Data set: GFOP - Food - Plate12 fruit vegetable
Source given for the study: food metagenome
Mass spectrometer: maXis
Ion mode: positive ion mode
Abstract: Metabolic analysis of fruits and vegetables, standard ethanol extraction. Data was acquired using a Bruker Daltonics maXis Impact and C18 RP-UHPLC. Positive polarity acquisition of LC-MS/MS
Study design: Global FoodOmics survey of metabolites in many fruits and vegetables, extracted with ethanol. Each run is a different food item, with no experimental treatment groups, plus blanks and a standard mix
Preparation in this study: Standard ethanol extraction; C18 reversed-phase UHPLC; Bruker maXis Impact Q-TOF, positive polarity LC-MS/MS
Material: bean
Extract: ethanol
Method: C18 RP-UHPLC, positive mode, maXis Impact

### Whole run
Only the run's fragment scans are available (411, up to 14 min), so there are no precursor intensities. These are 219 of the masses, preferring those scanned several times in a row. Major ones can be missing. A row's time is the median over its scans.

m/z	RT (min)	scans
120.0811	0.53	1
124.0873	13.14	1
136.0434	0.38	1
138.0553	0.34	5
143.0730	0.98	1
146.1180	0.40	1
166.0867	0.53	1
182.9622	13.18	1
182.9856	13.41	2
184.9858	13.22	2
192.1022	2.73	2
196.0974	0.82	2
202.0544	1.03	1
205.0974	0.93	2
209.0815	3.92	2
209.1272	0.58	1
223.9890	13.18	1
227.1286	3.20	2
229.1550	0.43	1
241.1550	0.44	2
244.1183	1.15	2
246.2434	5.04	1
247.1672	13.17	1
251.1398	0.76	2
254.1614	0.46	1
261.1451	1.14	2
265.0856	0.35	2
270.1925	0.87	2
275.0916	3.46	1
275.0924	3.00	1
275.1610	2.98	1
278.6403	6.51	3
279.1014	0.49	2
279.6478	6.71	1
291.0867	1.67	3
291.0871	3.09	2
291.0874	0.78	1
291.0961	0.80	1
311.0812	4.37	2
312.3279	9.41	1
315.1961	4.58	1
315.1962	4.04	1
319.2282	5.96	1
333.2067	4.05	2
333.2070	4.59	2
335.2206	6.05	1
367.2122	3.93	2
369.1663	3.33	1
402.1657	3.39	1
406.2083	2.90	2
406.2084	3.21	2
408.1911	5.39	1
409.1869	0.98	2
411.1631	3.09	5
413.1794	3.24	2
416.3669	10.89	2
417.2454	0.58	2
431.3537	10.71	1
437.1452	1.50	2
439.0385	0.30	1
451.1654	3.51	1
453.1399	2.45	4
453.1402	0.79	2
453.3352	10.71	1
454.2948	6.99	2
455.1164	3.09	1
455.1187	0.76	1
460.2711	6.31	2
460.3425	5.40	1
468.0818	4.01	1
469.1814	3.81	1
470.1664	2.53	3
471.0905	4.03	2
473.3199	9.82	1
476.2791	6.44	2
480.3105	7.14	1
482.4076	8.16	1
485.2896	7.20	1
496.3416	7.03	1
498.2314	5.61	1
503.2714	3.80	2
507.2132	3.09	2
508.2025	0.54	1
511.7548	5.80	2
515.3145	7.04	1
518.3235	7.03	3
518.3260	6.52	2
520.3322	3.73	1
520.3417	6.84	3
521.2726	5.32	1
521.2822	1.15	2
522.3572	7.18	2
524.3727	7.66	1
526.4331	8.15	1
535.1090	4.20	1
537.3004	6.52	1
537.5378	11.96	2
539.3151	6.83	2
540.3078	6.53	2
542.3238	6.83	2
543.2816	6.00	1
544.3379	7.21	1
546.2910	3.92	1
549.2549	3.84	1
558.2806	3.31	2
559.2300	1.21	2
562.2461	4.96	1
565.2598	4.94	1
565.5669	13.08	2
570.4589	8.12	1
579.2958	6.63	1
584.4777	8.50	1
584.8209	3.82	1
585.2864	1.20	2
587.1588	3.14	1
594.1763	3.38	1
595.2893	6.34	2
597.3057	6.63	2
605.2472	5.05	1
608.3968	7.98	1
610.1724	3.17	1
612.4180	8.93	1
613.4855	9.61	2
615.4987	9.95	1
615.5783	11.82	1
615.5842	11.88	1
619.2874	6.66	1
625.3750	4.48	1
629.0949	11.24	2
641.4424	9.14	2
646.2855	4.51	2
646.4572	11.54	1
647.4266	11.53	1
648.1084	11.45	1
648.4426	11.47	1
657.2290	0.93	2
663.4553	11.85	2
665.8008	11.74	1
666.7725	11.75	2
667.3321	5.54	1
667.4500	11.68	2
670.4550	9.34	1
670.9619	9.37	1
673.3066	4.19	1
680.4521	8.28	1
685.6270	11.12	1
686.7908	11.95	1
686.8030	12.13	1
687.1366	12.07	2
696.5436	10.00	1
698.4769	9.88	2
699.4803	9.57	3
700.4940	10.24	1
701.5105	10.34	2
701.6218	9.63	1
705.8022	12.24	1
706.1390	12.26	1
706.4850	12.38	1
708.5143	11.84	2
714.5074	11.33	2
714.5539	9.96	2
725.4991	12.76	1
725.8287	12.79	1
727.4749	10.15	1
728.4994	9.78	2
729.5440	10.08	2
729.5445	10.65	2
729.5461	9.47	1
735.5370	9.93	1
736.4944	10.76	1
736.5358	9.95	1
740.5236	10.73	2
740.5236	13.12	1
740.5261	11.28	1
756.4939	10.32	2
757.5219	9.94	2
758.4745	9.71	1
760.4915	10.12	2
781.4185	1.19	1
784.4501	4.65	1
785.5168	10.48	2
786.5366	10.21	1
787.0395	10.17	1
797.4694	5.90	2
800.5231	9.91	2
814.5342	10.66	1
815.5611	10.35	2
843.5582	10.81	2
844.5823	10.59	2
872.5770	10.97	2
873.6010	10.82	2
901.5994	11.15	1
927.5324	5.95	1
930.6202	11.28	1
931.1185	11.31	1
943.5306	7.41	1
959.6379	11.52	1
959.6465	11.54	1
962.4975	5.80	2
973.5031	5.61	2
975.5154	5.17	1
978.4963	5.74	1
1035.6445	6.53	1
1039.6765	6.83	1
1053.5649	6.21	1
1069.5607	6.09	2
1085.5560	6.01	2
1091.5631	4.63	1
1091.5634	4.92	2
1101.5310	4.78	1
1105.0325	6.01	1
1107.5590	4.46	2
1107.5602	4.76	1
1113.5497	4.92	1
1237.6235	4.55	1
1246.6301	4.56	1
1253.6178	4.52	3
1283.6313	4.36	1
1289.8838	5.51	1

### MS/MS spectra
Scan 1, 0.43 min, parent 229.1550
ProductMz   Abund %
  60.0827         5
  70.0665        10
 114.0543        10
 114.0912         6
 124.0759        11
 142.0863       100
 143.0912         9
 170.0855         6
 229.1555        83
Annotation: Tentatively Tmap, CC(C(=O)N1CCCC1C(=O)[O-])[N+](C)(C)C (C11H21N2O3, [M]+). Confidence 0.67.
Annotated peaks:
- m/z 229.1555 C11H21N2O3+ precursor
- m/z 142.0863 C7H12NO2+ (C4H9NO lost)
- m/z 124.0759 C7H10NO+
- m/z 114.0912 C6H12NO+
- m/z 114.0543 C5H8NO2+
Possible structures (probability):
- Tmap, CC(C(=O)N1CCCC1C(=O)[O-])[N+](C)(C)C as [M]+ 0.67
- C[N+](C)(C)CCC(=O)N1CCCC1C(=O)O as [M]+ (in silico) 0.03
- none of these 0.30

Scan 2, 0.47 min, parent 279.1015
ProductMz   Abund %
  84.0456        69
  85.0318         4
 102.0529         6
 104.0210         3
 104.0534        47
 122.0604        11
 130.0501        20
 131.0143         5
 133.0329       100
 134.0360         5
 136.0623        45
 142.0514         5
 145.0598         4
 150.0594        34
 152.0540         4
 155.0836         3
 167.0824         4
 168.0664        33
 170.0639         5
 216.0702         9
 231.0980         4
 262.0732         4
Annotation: C10H18N2O5S, [M+H]+: gamma-Glutamylmethionine or an isomer (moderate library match). CSCCC(N=C(O)CCC(N)C(=O)O)C(=O)O. (Organic acids and derivatives > Carboxylic acids and derivatives).
Annotated peaks:
- m/z 216.0702 C9H14NO3S+ (CH5NO2 lost)
- m/z 170.0639 C8H12NOS+
- m/z 168.0664 C8H10NO3+
- m/z 150.0594 C5H12NO2S+
- m/z 133.0329 C5H9O2S+
- m/z 130.0501 C5H8NO3+
- m/z 122.0604 C7H8NO+
- m/z 104.0534 C4H10NS+

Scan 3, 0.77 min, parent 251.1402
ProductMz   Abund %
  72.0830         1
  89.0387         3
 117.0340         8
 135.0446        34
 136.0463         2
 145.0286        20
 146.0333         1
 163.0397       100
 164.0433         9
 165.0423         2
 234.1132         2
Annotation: [M+H]+ of C13H18N2O3, probably Caffeoyl putrescin, NCCCCNC(=O)C=Cc1ccc(O)c(O)c1. Confidence 0.88. Class: Cinnamic acids and derivatives.
Annotated peaks:
- m/z 163.0397 C9H7O3+ caffeoyl acylium
- m/z 135.0446 C8H7O2+ (*C=Cc1ccc(O)c(O)c1)
- m/z 117.0340 C8H5O+
Possible structures for C13H18N2O3 [M+H]+ (probability):
- Caffeoyl putrescin, NCCCCNC(=O)C=Cc1ccc(O)c(O)c1 0.88
- none of these 0.12

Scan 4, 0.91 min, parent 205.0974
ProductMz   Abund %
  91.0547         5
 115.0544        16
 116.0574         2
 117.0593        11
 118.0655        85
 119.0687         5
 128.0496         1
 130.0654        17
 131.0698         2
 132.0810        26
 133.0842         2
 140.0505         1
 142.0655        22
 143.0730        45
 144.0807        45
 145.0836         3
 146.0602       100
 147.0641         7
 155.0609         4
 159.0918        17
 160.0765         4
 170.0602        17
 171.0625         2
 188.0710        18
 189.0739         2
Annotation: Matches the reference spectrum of Tryptophan. Formula C11H12N2O2, ion [M+H]+, structure NC(Cc1c[nH]c2ccccc12)C(=O)O. Belongs to Indoles and derivatives.
Annotated peaks:
- m/z 188.0710 C11H10NO2+ (NH3 lost)
- m/z 170.0602 C11H8NO+ (H2O + NH3 lost)
- m/z 159.0918 C10H11N2+ tryptophan immonium
- m/z 146.0602 C9H8NO+ (C2H5NO lost)
- m/z 144.0807 C10H10N+ (CH3NO2 lost)
- m/z 143.0730 C10H9N+•
- m/z 142.0655 C10H8N+ (CH5NO2 lost)
- m/z 132.0810 C9H10N+ (*Cc1c[nH]c2ccccc12)
- m/z 130.0654 C9H8N+ indolylmethyl (quinolinium)
- m/z 118.0655 C8H8N+ (*c1c[nH]c2ccccc12)
- m/z 115.0544 C9H7+ (C2H6N2O2 lost)
- m/z 91.0547 C7H7+

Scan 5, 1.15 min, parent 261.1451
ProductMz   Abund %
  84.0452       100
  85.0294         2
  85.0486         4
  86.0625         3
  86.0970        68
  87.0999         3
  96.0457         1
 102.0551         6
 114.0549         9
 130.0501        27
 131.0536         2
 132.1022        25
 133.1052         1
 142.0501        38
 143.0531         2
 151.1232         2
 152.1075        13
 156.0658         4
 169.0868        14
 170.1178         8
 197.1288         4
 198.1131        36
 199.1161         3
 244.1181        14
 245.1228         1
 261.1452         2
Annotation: [M+H]+ of C11H20N2O5: gamma-Glutamylleucine, CC(C)CC(NC(=O)CCC(N)C(=O)O)C(=O)O, or an isomer much like it. Confidence 0.91. Class: Carboxylic acids and derivatives.
Annotated peaks:
- m/z 261.1452 C11H21N2O5+ precursor
- m/z 244.1181 C11H18NO5+ (NH3 lost)
- m/z 198.1131 C10H16NO3+ (CH5NO2 lost)
- m/z 170.1178 C9H16NO2+ (C2H5NO3 lost)
- m/z 169.0868 C9H13O3+ (C2H8N2O2 lost)
- m/z 152.1075 C9H14NO+
- m/z 142.0501 C6H8NO3+
- m/z 132.1022 C6H14NO2+
- m/z 130.0501 C5H8NO3+
- m/z 114.0549 C5H8NO2+
- m/z 102.0551 C4H8NO2+
- m/z 86.0970 C5H12N+
- m/z 84.0452 C4H6NO+
Possible structures for C11H20N2O5 [M+H]+ (probability):
- gamma-Glutamylleucine, CC(C)CC(NC(=O)CCC(N)C(=O)O)C(=O)O 0.48
- gamma-Glu-Ile, CCC(C)C(NC(=O)CCC(N)C(=O)O)C(=O)O 0.05
- CC(C)CC(NC(CCC(N)=O)C(=O)O)C(=O)O 0.04
- Glu-Leu, CC(C)CC(NC(=O)C(N)CCC(=O)O)C(=O)O 0.03
- none of these 0.40

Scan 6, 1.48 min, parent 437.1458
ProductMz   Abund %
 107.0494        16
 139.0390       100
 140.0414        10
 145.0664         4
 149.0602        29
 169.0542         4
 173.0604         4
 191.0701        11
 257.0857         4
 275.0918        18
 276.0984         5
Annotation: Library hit: OCC1OC(Oc2cc(O)c3c(c2)OC(c2ccc(O)cc2)C(O)C3)C(O)C(O)C1O; C21H24O10; [M+H]+. Regioisomers cannot be ruled out by MS2. (Phenylpropanoids and polyketides / Flavonoids).
Annotated peaks:
- m/z 275.0918 C15H15O5+
- m/z 191.0701 C11H11O3+
- m/z 173.0604 C11H9O2+
- m/z 149.0602 C9H9O2+
- m/z 139.0390 C7H7O3+
- m/z 107.0494 C7H7O+

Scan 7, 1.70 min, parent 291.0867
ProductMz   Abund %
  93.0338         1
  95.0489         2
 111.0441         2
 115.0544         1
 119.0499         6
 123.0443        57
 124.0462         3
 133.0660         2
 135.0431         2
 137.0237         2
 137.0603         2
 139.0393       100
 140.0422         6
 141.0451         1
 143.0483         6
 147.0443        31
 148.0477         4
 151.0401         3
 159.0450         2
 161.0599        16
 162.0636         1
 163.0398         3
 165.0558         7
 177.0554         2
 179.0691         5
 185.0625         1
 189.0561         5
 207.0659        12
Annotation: epicatechin, C15H14O6, [M+H]+, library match (level 2). SMILES Oc1cc(O)c2c(c1)OC(c1ccc(O)c(O)c1)C(O)C2 The isomer 3`,4,4`,5,7-Pentahydroxyflavan (Oc1cc(O)c2c(c1)OC(c1ccc(O)c(O)c1)CC2O) fits about as well. Belongs to Phenylpropanoids and polyketides / Flavonoids.
Annotated peaks:
- m/z 207.0659 C11H11O4+ (C4H4O2 lost)
- m/z 189.0561 C11H9O3+
- m/z 177.0554 C10H9O3+
- m/z 165.0558 C9H9O3+
- m/z 163.0398 C9H7O3+
- m/z 161.0599 C10H9O2+
- m/z 159.0450 C10H7O2+
- m/z 151.0401 C8H7O3+
- m/z 147.0443 C9H7O2+
- m/z 139.0393 C7H7O3+
- m/z 137.0237 C7H5O3+
- m/z 133.0660 C9H9O+
- m/z 123.0443 C7H7O2+
- m/z 119.0499 C8H7O+
- m/z 115.0544 C9H7+
- m/z 111.0441 C6H7O2+

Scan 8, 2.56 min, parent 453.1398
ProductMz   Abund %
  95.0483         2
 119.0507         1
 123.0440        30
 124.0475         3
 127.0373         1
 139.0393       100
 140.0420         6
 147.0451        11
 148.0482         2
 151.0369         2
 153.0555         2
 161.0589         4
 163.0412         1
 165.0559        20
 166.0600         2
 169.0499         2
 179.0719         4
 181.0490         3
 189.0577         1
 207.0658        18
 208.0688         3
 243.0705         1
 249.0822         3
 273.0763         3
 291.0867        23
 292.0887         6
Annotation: Tentatively Catechin 7-O-glucopyranoside, OCC1OC(Oc2cc(O)c3c(c2)OC(c2ccc(O)c(O)c2)C(O)C3)C(O)C(O)C1O or a related isomer (C21H24O11, [M+H]+). Confidence 0.53. Class: Flavonoids.
Annotated peaks:
- m/z 291.0867 C15H15O6+
- m/z 207.0658 C11H11O4+
- m/z 165.0559 C9H9O3+
- m/z 147.0451 C9H7O2+
- m/z 139.0393 C7H7O3+
- m/z 123.0440 C7H7O2+
Possible structures for C21H24O11 [M+H]+ (probability):
- Catechin 7-O-glucopyranoside, OCC1OC(Oc2cc(O)c3c(c2)OC(c2ccc(O)c(O)c2)C(O)C3)C(O)C(O)C1O 0.42
- Catechin-5-O-glucoside, OCC1OC(Oc2cc(O)cc3c2CC(O)C(c2ccc(O)c(O)c2)O3)C(O)C(O)C1O 0.17
- Catechin 4'-O-glucopyranoside, OCC1OC(Oc2ccc(C3Oc4cc(O)cc(O)c4CC3O)cc2O)C(O)C(O)C1O 0.07
- Catechin 3'-glucoside, OCC1OC(Oc2cc(C3Oc4cc(O)cc(O)c4CC3O)ccc2O)C(O)C(O)C1O 0.05
- none of these 0.29

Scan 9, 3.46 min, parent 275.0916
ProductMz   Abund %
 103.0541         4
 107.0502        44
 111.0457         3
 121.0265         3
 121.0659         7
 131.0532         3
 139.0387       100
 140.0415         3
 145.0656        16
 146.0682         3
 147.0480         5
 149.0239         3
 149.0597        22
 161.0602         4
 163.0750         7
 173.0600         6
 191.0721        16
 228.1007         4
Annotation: Afzelechin, C15H14O5, [M+H]+, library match (level 2). SMILES c1cc(O)ccc1C1Oc2cc(O)cc(O)c2CC1O. (Phenylpropanoids and polyketides > Flavonoids).
Annotated peaks:
- m/z 173.0600 C11H9O2+
- m/z 163.0750 C10H11O2+
- m/z 161.0602 C10H9O2+
- m/z 149.0597 C9H9O2+
- m/z 145.0656 C10H9O+
- m/z 139.0387 C7H7O3+
- m/z 121.0659 C8H9O+
- m/z 107.0502 C7H7O+ hydroxybenzyl
- m/z 103.0541 C8H7+

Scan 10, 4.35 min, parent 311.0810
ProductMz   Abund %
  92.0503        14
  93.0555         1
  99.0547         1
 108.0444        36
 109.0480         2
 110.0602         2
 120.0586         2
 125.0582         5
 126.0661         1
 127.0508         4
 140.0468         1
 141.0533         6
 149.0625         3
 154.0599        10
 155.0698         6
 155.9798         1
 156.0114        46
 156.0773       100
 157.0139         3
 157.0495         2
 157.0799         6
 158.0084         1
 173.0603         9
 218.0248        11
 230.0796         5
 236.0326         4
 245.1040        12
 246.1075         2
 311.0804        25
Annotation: [M+H]+ of C12H14N4O4S, probably Sulfadimethoxine, COc1cc(NS(=O)(=O)c2ccc(N)cc2)nc(OC)n1. Confidence 0.79. Class: Benzene and substituted derivatives.
Annotated peaks:
- m/z 311.0804 C12H15N4O4S+ precursor
- m/z 245.1040 C12H13N4O2+ (H2O2S lost)
- m/z 218.0248 C6H8N3O4S+ (*S(=O)(=O)Nc1cc(OC)nc(OC)n1)
- m/z 156.0773 C6H10N3O2+ (*Nc1cc(OC)nc(OC)n1)
- m/z 156.0114 C6H6NO2S+ (*S(=O)(=O)c1ccc(N)cc1)
- m/z 155.0698 C8H11O3+
- m/z 127.0508 C5H7N2O2+
- m/z 108.0444 C6H6NO+
- m/z 92.0503 C6H6N+ (*c1ccc(N)cc1)
Possible structures for C12H14N4O4S [M+H]+ (probability):
- Sulfadimethoxine, COc1cc(NS(=O)(=O)c2ccc(N)cc2)nc(OC)n1 0.79
- sulphamoprine, COc1cc(OC)nc(NS(=O)(=O)c2ccc(N)cc2)n1 0.09
- Sulfadoxine, COc1ncnc(NS(=O)(=O)c2ccc(N)cc2)c1OC 0.05
- none of these 0.07

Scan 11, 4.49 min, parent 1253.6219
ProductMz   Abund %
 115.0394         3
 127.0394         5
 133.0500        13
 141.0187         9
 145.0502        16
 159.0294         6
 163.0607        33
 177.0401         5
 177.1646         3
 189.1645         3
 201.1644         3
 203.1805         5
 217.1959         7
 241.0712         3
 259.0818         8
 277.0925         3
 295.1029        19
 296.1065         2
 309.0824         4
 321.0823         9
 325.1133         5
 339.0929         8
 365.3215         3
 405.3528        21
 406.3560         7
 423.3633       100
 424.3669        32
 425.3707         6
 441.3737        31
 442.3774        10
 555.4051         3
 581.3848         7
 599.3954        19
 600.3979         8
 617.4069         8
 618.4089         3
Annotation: Tentatively CC1(C)CC(OC2OCC(O)C(O)C2OC2OC(CO)C(O)C(O)C2O)C2(C)CCC3(C)C(=CCC4C5(C)CCC(OC6OC(C(=O)O)C(O)C(O)C6OC6OC(CO)C(O)C(O)C6OC6OC(CO)C(O)C(O)C6O)C(C)(CO)C5CCC43C)C2C1 or a related isomer (C59H96O28, [M+H]+). Confidence 0.51.
Annotated peaks:
- m/z 441.3737 C30H49O2+
- m/z 423.3633 C30H47O+
- m/z 405.3528 C30H45+
- m/z 339.0929 C12H19O11+
- m/z 325.1133 C12H21O10+
- m/z 321.0823 C12H17O10+
- m/z 295.1029 C11H19O9+
- m/z 259.0818 C11H15O7+
- m/z 217.1959 C16H25+
- m/z 203.1805 C15H23+
- m/z 177.0401 C6H9O6+
- m/z 163.0607 C6H11O5+
- m/z 159.0294 C6H7O5+
- m/z 145.0502 C6H9O4+
- m/z 141.0187 C6H5O4+
- m/z 133.0500 C5H9O4+
- m/z 127.0394 C6H7O3+

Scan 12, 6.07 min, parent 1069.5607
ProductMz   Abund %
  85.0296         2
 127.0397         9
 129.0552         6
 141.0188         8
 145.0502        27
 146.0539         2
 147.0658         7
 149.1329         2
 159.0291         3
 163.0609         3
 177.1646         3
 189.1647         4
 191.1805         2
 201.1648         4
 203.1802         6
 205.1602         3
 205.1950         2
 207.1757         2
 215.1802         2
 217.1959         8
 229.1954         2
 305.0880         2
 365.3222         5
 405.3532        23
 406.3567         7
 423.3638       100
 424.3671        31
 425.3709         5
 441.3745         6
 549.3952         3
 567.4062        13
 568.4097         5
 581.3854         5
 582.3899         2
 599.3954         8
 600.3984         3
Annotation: [M+H]+ of C54H84O21; probably Soyasaponin bg, CC1=C(O)C(=O)CC(OC2CC(C)(C)CC3C4=CCC5C6(C)CCC(OC7OC(C(=O)O)C(O)C(O)C7OC7OC(CO)C(O)C(O)C7OC7OC(C)C(O)C(O)C7O)C(C)(CO)C6CCC5(C)C4(C)CCC23C)O1 or a near isomer. Confidence 0.72.
Annotated peaks:
- m/z 599.3954 C36H55O7+
- m/z 441.3745 C30H49O2+
- m/z 423.3638 C30H47O+
- m/z 405.3532 C30H45+
- m/z 365.3222 C27H41+
- m/z 217.1959 C16H25+
- m/z 203.1802 C15H23+
- m/z 147.0658 C6H11O4+
- m/z 145.0502 C6H9O4+
- m/z 141.0188 C6H5O4+
- m/z 129.0552 C6H9O3+
- m/z 127.0397 C6H7O3+

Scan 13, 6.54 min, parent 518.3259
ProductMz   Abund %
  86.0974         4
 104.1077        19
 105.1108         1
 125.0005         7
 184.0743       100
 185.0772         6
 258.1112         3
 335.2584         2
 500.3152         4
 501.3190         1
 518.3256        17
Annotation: Level 3: LPC 18:3 | C26H48NO7P | [M+H]+.
Annotated peaks:
- m/z 518.3256 C26H49NO7P+ precursor
- m/z 184.0743 C5H15NO4P+
- m/z 125.0005 C2H6O4P+
- m/z 104.1077 C5H14NO+
- m/z 86.0974 C5H12N+

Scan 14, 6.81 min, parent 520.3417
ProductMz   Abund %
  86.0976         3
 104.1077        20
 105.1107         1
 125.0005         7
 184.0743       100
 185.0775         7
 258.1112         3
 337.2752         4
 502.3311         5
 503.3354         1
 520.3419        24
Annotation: Level 3: LPC 18:2 | C26H50NO7P | [M+H]+.
Annotated peaks:
- m/z 520.3419 C26H51NO7P+ precursor
- m/z 502.3311 C26H49NO6P+ (H2O lost)
- m/z 184.0743 C5H15NO4P+
- m/z 125.0005 C2H6O4P+
- m/z 104.1077 C5H14NO+

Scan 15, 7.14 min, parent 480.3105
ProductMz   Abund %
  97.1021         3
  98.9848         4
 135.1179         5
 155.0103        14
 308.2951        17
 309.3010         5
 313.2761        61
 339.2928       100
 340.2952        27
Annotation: lysophosphatidylethanolamine; LPE 18:1; C23H46NO7P; [M+H]+.
Annotated peaks:
- m/z 313.2761 C19H37O3+
- m/z 308.2951 C20H38NO+
- m/z 155.0103 C3H8O5P+
- m/z 135.1179 C10H15+

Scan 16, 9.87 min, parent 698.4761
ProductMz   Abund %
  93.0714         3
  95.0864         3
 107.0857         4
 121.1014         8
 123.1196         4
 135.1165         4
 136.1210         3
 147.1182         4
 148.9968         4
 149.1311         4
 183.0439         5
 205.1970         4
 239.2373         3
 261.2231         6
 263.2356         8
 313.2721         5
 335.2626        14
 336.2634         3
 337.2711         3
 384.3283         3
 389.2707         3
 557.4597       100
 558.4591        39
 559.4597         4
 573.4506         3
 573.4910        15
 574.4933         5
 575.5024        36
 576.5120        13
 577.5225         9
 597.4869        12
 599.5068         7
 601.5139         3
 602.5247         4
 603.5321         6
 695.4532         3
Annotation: PE 33:4, C38H68NO8P, [M+H]+; phosphatidylethanolamine by its class-specific fragments.
Annotated peaks:
- m/z 577.5225 C37H69O4+
- m/z 576.5120 C37H68O4+•
- m/z 575.5024 C37H67O4+
- m/z 573.4910 C37H65O4+
- m/z 557.4597 C36H61O4+
- m/z 335.2626 C24H33N+•
- m/z 261.2231 C18H29O+
- m/z 183.0439 C12H7O2+
- m/z 147.1182 C11H15+
- m/z 121.1014 C9H13+
- m/z 107.0857 C8H11+

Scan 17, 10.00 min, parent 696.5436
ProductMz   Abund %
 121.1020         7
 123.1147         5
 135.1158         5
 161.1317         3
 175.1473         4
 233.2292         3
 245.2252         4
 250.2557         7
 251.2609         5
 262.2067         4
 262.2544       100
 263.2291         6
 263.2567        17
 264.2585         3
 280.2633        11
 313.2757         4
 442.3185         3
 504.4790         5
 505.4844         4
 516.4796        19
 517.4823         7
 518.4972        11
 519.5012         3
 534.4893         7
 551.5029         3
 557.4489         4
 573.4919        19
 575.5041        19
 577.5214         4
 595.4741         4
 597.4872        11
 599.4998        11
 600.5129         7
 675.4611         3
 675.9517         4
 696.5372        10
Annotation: A weak lead: HexCer 34:3;O2, C40H73NO8, [M+H]+. Confidence 0.62.
Annotated peaks:
- m/z 696.5372 C40H74NO8+ precursor
- m/z 597.4872 C39H65O4+
- m/z 577.5214 C37H69O4+
- m/z 575.5041 C37H67O4+
- m/z 573.4919 C37H65O4+
- m/z 534.4893 C34H64NO3+
- m/z 518.4972 C34H64NO2+
- m/z 516.4796 C34H62NO2+
- m/z 504.4790 C33H62NO2+
- m/z 313.2757 C19H37O3+
- m/z 280.2633 C18H34NO+
- m/z 262.2544 C18H32N+
- m/z 121.1020 C9H13+

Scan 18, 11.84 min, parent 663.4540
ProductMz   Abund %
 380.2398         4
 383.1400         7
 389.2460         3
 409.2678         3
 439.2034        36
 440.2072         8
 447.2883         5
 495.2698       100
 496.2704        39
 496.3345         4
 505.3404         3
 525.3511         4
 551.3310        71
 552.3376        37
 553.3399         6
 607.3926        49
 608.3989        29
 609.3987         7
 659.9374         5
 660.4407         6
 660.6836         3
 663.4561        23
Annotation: Neutral formula C42H63O4P ([M+H]+); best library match Tris(2,4-di-tert-butylphenyl)phosphate, SMILES CC(C)(C)c1ccc(OP(=O)(Oc2ccc(C(C)(C)C)cc2C(C)(C)C)Oc2ccc(C(C)(C)C)cc2C(C)(C)C)c(C(C)(C)C)c1. Belongs to Organic acids and derivatives / Organic phosphoric acids and derivatives.
Annotated peaks:
- m/z 663.4561 C42H64O4P+ precursor
- m/z 608.3989 C38H57O4P+•
- m/z 607.3926 C38H56O4P+ (C4H8 lost)
- m/z 552.3376 C34H49O4P+•
- m/z 551.3310 C34H48O4P+
- m/z 495.2698 C30H40O4P+
- m/z 439.2034 C26H32O4P+
- m/z 383.1400 C22H24O4P+

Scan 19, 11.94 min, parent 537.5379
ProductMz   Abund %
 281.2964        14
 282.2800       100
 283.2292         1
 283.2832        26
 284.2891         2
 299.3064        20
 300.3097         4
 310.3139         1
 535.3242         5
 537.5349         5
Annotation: Tentatively N-[2-(hexadecanoylamino)ethyl]hexadecanamide, CCCCCCCCCCCCCCCC(=O)NCCNC(=O)CCCCCCCCCCCCCCC or a related isomer (C34H68N2O2, [M+H]+). Confidence 0.68. Class: Fatty Acyls.
Annotated peaks:
- m/z 537.5349 C34H69N2O2+ precursor
- m/z 299.3064 C18H39N2O+
- m/z 282.2800 C18H36NO+
- m/z 281.2964 C18H37N2+

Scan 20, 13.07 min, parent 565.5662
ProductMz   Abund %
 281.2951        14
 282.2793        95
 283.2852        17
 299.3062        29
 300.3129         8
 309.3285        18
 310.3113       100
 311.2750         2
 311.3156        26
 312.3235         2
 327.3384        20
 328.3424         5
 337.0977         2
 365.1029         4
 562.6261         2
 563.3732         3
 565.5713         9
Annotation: Tentatively N-[2-(hexadecanoylamino)ethyl]octadecanamide, CCCCCCCCCCCCCCCCCC(=O)NCCNC(=O)CCCCCCCCCCCCCCC or a related isomer (C36H72N2O2, [M+H]+). Confidence 0.58. Class: Fatty Acyls.
Annotated peaks:
- m/z 565.5713 C36H73N2O2+ precursor
- m/z 327.3384 C20H43N2O+
- m/z 310.3113 C20H40NO+
- m/z 309.3285 C20H41N2+
- m/z 299.3062 C18H39N2O+
- m/z 282.2793 C18H36NO+
- m/z 281.2951 C18H37N2+

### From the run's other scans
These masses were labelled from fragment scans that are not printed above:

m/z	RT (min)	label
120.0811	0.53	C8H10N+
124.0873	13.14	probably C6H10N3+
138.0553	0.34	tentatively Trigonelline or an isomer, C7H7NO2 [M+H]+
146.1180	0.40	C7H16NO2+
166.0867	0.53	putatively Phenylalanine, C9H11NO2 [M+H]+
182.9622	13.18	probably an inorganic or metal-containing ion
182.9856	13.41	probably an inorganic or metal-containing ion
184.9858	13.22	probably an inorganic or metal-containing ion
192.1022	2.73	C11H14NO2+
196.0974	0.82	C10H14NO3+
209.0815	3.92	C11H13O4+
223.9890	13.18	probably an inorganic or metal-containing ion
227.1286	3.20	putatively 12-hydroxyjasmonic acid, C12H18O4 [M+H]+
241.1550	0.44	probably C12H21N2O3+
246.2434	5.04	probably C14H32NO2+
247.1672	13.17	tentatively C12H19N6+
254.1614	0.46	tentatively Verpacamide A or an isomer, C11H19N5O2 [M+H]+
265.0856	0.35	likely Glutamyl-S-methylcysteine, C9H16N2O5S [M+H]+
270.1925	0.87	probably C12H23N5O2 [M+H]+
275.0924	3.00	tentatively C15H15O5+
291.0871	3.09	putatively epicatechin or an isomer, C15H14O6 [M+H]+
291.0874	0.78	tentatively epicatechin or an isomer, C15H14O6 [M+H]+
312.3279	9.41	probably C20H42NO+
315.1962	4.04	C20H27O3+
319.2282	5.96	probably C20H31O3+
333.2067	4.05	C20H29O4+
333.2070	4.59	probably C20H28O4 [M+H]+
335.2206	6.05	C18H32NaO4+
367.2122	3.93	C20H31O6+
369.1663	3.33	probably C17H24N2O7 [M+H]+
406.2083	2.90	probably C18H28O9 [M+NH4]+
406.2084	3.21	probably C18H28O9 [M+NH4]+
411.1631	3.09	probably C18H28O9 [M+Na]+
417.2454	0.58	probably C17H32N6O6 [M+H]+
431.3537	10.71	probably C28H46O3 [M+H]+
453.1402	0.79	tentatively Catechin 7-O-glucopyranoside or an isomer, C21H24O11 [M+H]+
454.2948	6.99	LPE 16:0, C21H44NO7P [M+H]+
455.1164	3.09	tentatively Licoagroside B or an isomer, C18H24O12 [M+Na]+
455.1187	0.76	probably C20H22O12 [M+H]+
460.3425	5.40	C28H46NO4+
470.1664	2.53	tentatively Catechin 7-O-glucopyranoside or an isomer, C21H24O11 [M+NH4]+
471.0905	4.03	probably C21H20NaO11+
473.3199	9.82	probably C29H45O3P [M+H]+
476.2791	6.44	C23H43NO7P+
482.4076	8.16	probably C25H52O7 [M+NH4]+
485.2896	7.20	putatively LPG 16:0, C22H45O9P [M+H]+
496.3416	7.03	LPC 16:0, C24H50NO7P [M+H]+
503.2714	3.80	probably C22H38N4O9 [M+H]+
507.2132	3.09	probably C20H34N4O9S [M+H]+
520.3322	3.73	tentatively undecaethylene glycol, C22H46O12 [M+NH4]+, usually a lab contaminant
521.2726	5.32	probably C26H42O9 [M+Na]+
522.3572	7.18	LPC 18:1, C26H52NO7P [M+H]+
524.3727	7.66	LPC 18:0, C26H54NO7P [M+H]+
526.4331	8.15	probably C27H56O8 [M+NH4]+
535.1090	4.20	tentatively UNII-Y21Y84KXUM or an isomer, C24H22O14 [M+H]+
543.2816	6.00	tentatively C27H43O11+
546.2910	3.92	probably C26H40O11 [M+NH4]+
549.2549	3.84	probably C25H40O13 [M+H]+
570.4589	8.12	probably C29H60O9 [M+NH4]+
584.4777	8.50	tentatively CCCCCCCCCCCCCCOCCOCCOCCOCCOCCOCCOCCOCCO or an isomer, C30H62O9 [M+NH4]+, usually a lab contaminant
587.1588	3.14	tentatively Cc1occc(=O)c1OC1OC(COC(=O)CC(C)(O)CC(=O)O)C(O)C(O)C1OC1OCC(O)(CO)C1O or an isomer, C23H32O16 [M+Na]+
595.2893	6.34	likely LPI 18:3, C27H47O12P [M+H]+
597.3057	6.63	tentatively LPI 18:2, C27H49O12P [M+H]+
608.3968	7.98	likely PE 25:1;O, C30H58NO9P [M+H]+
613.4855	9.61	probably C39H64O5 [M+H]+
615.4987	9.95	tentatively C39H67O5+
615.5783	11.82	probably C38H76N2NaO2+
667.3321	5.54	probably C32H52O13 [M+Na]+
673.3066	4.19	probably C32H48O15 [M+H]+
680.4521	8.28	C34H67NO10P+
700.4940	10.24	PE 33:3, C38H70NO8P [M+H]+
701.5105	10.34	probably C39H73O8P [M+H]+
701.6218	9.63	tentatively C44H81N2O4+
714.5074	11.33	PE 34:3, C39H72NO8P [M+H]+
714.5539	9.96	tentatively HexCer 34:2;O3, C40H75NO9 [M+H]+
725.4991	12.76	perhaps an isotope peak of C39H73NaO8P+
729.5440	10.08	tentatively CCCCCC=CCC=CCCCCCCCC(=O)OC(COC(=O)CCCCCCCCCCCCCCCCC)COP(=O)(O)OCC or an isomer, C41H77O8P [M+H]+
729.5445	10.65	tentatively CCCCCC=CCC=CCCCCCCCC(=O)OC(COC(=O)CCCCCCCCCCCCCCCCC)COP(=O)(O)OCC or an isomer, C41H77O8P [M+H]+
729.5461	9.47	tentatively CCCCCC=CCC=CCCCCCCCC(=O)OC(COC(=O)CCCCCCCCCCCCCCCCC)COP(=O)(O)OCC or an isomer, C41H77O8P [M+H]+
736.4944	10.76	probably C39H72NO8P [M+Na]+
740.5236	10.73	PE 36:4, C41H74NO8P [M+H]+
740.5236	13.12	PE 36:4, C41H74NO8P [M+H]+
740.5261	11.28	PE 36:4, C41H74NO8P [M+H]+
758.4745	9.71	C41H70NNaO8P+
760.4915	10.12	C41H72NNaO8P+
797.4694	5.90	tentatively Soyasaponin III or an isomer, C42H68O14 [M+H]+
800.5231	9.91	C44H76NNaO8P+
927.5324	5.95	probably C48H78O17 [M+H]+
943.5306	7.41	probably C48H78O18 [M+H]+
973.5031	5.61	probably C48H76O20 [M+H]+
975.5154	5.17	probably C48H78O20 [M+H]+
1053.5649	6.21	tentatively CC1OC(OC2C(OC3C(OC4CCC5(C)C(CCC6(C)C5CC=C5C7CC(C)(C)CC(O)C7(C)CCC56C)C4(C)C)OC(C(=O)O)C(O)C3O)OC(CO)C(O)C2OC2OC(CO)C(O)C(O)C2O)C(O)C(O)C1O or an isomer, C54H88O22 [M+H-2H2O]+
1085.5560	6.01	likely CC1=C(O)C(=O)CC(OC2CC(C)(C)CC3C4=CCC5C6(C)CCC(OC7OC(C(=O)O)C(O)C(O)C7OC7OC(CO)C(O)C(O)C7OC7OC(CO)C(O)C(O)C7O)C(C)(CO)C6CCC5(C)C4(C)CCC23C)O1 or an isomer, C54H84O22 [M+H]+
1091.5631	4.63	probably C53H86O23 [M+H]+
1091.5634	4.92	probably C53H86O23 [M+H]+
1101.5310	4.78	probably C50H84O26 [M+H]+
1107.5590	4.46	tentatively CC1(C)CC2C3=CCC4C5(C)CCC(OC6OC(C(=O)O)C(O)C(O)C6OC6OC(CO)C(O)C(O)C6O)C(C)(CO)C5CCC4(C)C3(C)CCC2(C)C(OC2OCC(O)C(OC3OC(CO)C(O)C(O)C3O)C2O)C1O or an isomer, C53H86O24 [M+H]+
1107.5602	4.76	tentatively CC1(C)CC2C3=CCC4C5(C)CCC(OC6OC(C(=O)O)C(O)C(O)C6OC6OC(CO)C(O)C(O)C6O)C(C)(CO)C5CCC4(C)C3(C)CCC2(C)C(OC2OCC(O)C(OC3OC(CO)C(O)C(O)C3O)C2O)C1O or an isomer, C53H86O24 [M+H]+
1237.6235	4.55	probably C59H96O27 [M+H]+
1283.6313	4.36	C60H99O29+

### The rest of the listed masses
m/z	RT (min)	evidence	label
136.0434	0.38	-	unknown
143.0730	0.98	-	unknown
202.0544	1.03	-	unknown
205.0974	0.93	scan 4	putatively Tryptophan, C11H12N2O2 [M+H]+
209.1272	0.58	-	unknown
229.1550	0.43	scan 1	tentatively Tmap, C11H21N2O3 [M]+
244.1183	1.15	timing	probably [M+H-NH3]+ of the molecule that gives 261.1451 (gamma-Glutamylleucine or an isomer)
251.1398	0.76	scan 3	likely Caffeoyl putrescin, C13H18N2O3 [M+H]+
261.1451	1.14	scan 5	gamma-Glutamylleucine or an isomer, C11H20N2O5 [M+H]+
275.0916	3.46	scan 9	putatively Afzelechin, C15H14O5 [M+H]+
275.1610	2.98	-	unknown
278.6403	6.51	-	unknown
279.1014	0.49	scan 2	tentatively gamma-Glutamylmethionine or an isomer, C10H18N2O5S [M+H]+
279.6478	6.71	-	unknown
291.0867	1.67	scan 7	putatively epicatechin or an isomer, C15H14O6 [M+H]+
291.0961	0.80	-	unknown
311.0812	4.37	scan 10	likely Sulfadimethoxine, C12H14N4O4S [M+H]+, often an added standard
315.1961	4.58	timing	probably [M+H-H2O]+ of the molecule that gives 333.2070 (C20H28O4)
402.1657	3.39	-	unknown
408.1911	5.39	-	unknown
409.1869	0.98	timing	probably [2M+H]+ of the molecule that gives 205.0974 (putatively Tryptophan)
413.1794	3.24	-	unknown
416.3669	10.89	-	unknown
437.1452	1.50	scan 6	putatively OCC1OC(Oc2cc(O)c3c(c2)OC(c2ccc(O)cc2)C(O)C3)C(O)C(O)C1O or an isomer, C21H24O10 [M+H]+
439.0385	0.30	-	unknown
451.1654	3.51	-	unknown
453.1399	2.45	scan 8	tentatively Catechin 7-O-glucopyranoside or an isomer, C21H24O11 [M+H]+
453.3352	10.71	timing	probably [M+Na]+ of the molecule that gives 431.3537 (C28H46O3)
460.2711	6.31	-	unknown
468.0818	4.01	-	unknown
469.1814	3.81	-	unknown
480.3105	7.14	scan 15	LPE 18:1, C23H46NO7P [M+H]+
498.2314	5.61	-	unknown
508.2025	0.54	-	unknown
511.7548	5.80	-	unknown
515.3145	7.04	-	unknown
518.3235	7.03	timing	probably [M+Na]+ of the molecule that gives 496.3416 (LPC 16:0)
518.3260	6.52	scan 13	LPC 18:3, C26H48NO7P [M+H]+
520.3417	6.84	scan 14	LPC 18:2, C26H50NO7P [M+H]+
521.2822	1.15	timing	probably [2M+H]+ of the molecule that gives 261.1451 (gamma-Glutamylleucine or an isomer)
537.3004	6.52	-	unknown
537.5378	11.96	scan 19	tentatively N-[2-(hexadecanoylamino)ethyl]hexadecanamide or an isomer, C34H68N2O2 [M+H]+, usually a lab contaminant
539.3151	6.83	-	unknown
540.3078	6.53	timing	probably [M+Na]+ of the molecule that gives 518.3260 (LPC 18:3)
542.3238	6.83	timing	probably [M+Na]+ of the molecule that gives 520.3417 (LPC 18:2)
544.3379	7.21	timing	probably [M+Na]+ of the molecule that gives 522.3572 (LPC 18:1)
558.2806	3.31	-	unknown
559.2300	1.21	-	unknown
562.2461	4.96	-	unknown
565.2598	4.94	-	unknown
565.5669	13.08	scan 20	tentatively N-[2-(hexadecanoylamino)ethyl]octadecanamide or an isomer, C36H72N2O2 [M+H]+, usually a lab contaminant
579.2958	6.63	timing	probably [M+H-H2O]+ of the molecule that gives 597.3057 (tentatively LPI 18:2)
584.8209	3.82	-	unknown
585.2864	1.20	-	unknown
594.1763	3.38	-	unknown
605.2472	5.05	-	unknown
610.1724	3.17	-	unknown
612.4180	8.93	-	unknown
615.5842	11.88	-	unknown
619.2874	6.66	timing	probably [M+Na]+ of the molecule that gives 597.3057 (tentatively LPI 18:2)
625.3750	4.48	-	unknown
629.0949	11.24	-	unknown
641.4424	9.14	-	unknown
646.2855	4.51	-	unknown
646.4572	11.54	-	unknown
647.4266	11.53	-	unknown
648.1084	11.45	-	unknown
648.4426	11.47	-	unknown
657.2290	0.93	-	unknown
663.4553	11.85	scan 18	putatively Tris(2,4-di-tert-butylphenyl)phosphate, C42H63O4P [M+H]+, usually a lab contaminant
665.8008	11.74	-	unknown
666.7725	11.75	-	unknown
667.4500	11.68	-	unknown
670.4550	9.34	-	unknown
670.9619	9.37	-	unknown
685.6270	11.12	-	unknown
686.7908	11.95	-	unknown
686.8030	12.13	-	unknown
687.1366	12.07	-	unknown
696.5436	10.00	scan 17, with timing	tentatively HexCer 34:3;O2, C40H73NO8 [M+H]+, though it may just be [M+H-H2O]+ of the molecule that gives 714.5539 (tentatively HexCer 34:2;O3)
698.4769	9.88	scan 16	PE 33:4, C38H68NO8P [M+H]+
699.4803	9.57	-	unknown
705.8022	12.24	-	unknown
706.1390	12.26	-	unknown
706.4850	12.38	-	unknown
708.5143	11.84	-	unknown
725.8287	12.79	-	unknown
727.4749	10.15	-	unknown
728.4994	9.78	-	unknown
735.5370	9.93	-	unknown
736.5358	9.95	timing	probably [M+Na]+ of the molecule that gives 714.5539 (tentatively HexCer 34:2;O3)
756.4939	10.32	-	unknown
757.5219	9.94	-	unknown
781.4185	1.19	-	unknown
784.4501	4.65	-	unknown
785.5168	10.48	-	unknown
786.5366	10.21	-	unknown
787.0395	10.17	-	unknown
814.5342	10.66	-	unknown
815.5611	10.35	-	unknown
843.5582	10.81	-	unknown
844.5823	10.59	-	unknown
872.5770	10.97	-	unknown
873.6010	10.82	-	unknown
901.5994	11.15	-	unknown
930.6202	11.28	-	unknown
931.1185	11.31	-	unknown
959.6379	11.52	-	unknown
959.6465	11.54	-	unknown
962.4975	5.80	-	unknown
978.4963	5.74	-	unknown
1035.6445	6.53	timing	probably [2M+H]+ of the molecule that gives 518.3260 (LPC 18:3)
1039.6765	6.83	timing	probably [2M+H]+ of the molecule that gives 520.3417 (LPC 18:2)
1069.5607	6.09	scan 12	likely Soyasaponin bg or an isomer, C54H84O21 [M+H]+
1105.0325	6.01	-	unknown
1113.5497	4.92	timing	probably [M+Na]+ of the molecule that gives 1091.5634 (C53H86O23)
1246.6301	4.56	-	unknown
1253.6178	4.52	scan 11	tentatively CC1(C)CC(OC2OCC(O)C(O)C2OC2OC(CO)C(O)C(O)C2O)C2(C)CCC3(C)C(=CCC4C5(C)CCC(OC6OC(C(=O)O)C(O)C(O)C6OC6OC(CO)C(O)C(O)C6OC6OC(CO)C(O)C(O)C6O)C(C)(CO)C5CCC43C)C2C1 or an isomer, C59H96O28 [M+H]+
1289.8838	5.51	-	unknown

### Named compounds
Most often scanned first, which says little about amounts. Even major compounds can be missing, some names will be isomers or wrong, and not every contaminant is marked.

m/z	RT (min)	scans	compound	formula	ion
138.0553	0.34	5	tentatively Trigonelline or an isomer	C7H7NO2	[M+H]+
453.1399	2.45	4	tentatively Catechin 7-O-glucopyranoside or an isomer	C21H24O11	[M+H]+
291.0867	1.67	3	putatively epicatechin or an isomer	C15H14O6	[M+H]+
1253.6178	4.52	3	tentatively CC1(C)CC(OC2OCC(O)C(O)C2OC2OC(CO)C(O)C(O)C2O)C2(C)CCC3(C)C(=CCC4C5(C)CCC(OC6OC(C(=O)O)C(O)C(O)C6OC6OC(CO)C(O)C(O)C6OC6OC(CO)C(O)C(O)C6O)C(C)(CO)C5CCC43C)C2C1 or an isomer	C59H96O28	[M+H]+
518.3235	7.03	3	LPC 16:0	C24H50NO7P	probably [M+Na]+
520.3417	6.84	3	LPC 18:2	C26H50NO7P	[M+H]+
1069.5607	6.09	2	likely Soyasaponin bg or an isomer	C54H84O21	[M+H]+
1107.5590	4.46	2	tentatively CC1(C)CC2C3=CCC4C5(C)CCC(OC6OC(C(=O)O)C(O)C(O)C6OC6OC(CO)C(O)C(O)C6O)C(C)(CO)C5CCC4(C)C3(C)CCC2(C)C(OC2OCC(O)C(OC3OC(CO)C(O)C(O)C3O)C2O)C1O or an isomer	C53H86O24	[M+H]+
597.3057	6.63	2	tentatively LPI 18:2	C27H49O12P	[M+H]+
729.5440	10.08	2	tentatively CCCCCC=CCC=CCCCCCCCC(=O)OC(COC(=O)CCCCCCCCCCCCCCCCC)COP(=O)(O)OCC or an isomer	C41H77O8P	[M+H]+
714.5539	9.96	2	tentatively HexCer 34:2;O3	C40H75NO9	[M+H]+
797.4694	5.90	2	tentatively Soyasaponin III or an isomer	C42H68O14	[M+H]+
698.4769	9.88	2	PE 33:4	C38H68NO8P	[M+H]+
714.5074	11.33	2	PE 34:3	C39H72NO8P	[M+H]+
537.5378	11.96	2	tentatively N-[2-(hexadecanoylamino)ethyl]hexadecanamide or an isomer, usually a lab contaminant	C34H68N2O2	[M+H]+
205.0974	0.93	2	putatively Tryptophan	C11H12N2O2	[M+H]+
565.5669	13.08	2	tentatively N-[2-(hexadecanoylamino)ethyl]octadecanamide or an isomer, usually a lab contaminant	C36H72N2O2	[M+H]+
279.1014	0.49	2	tentatively gamma-Glutamylmethionine or an isomer	C10H18N2O5S	[M+H]+
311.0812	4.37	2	likely Sulfadimethoxine, often an added standard	C12H14N4O4S	[M+H]+
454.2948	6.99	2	LPE 16:0	C21H44NO7P	[M+H]+
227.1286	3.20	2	putatively 12-hydroxyjasmonic acid	C12H18O4	[M+H]+
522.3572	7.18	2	LPC 18:1	C26H52NO7P	[M+H]+
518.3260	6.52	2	LPC 18:3	C26H48NO7P	[M+H]+
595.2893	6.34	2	likely LPI 18:3	C27H47O12P	[M+H]+
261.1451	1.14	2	gamma-Glutamylleucine or an isomer	C11H20N2O5	[M+H]+
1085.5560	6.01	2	likely CC1=C(O)C(=O)CC(OC2CC(C)(C)CC3C4=CCC5C6(C)CCC(OC7OC(C(=O)O)C(O)C(O)C7OC7OC(CO)C(O)C(O)C7OC7OC(CO)C(O)C(O)C7O)C(C)(CO)C6CCC5(C)C4(C)CCC23C)O1 or an isomer	C54H84O22	[M+H]+
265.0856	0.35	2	likely Glutamyl-S-methylcysteine	C9H16N2O5S	[M+H]+
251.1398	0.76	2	likely Caffeoyl putrescin	C13H18N2O3	[M+H]+
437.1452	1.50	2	putatively OCC1OC(Oc2cc(O)c3c(c2)OC(c2ccc(O)cc2)C(O)C3)C(O)C(O)C1O or an isomer	C21H24O10	[M+H]+
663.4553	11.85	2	putatively Tris(2,4-di-tert-butylphenyl)phosphate, usually a lab contaminant	C42H63O4P	[M+H]+
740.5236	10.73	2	PE 36:4	C41H74NO8P	[M+H]+
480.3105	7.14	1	LPE 18:1	C23H46NO7P	[M+H]+
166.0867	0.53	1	putatively Phenylalanine	C9H11NO2	[M+H]+
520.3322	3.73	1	tentatively undecaethylene glycol, usually a lab contaminant	C22H46O12	[M+NH4]+
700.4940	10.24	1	PE 33:3	C38H70NO8P	[M+H]+
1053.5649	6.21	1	tentatively CC1OC(OC2C(OC3C(OC4CCC5(C)C(CCC6(C)C5CC=C5C7CC(C)(C)CC(O)C7(C)CCC56C)C4(C)C)OC(C(=O)O)C(O)C3O)OC(CO)C(O)C2OC2OC(CO)C(O)C(O)C2O)C(O)C(O)C1O or an isomer	C54H88O22	[M+H-2H2O]+
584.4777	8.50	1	tentatively CCCCCCCCCCCCCCOCCOCCOCCOCCOCCOCCOCCOCCO or an isomer, usually a lab contaminant	C30H62O9	[M+NH4]+
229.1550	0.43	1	tentatively Tmap	C11H21N2O3	[M]+
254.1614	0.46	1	tentatively Verpacamide A or an isomer	C11H19N5O2	[M+H]+
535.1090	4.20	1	tentatively UNII-Y21Y84KXUM or an isomer	C24H22O14	[M+H]+
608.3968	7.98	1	likely PE 25:1;O	C30H58NO9P	[M+H]+
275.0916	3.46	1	putatively Afzelechin	C15H14O5	[M+H]+
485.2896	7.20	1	putatively LPG 16:0	C22H45O9P	[M+H]+
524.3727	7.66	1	LPC 18:0	C26H54NO7P	[M+H]+
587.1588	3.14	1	tentatively Cc1occc(=O)c1OC1OC(COC(=O)CC(C)(O)CC(=O)O)C(O)C(O)C1OC1OCC(O)(CO)C1O or an isomer	C23H32O16	[M+Na]+
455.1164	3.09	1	tentatively Licoagroside B or an isomer	C18H24O12	[M+Na]+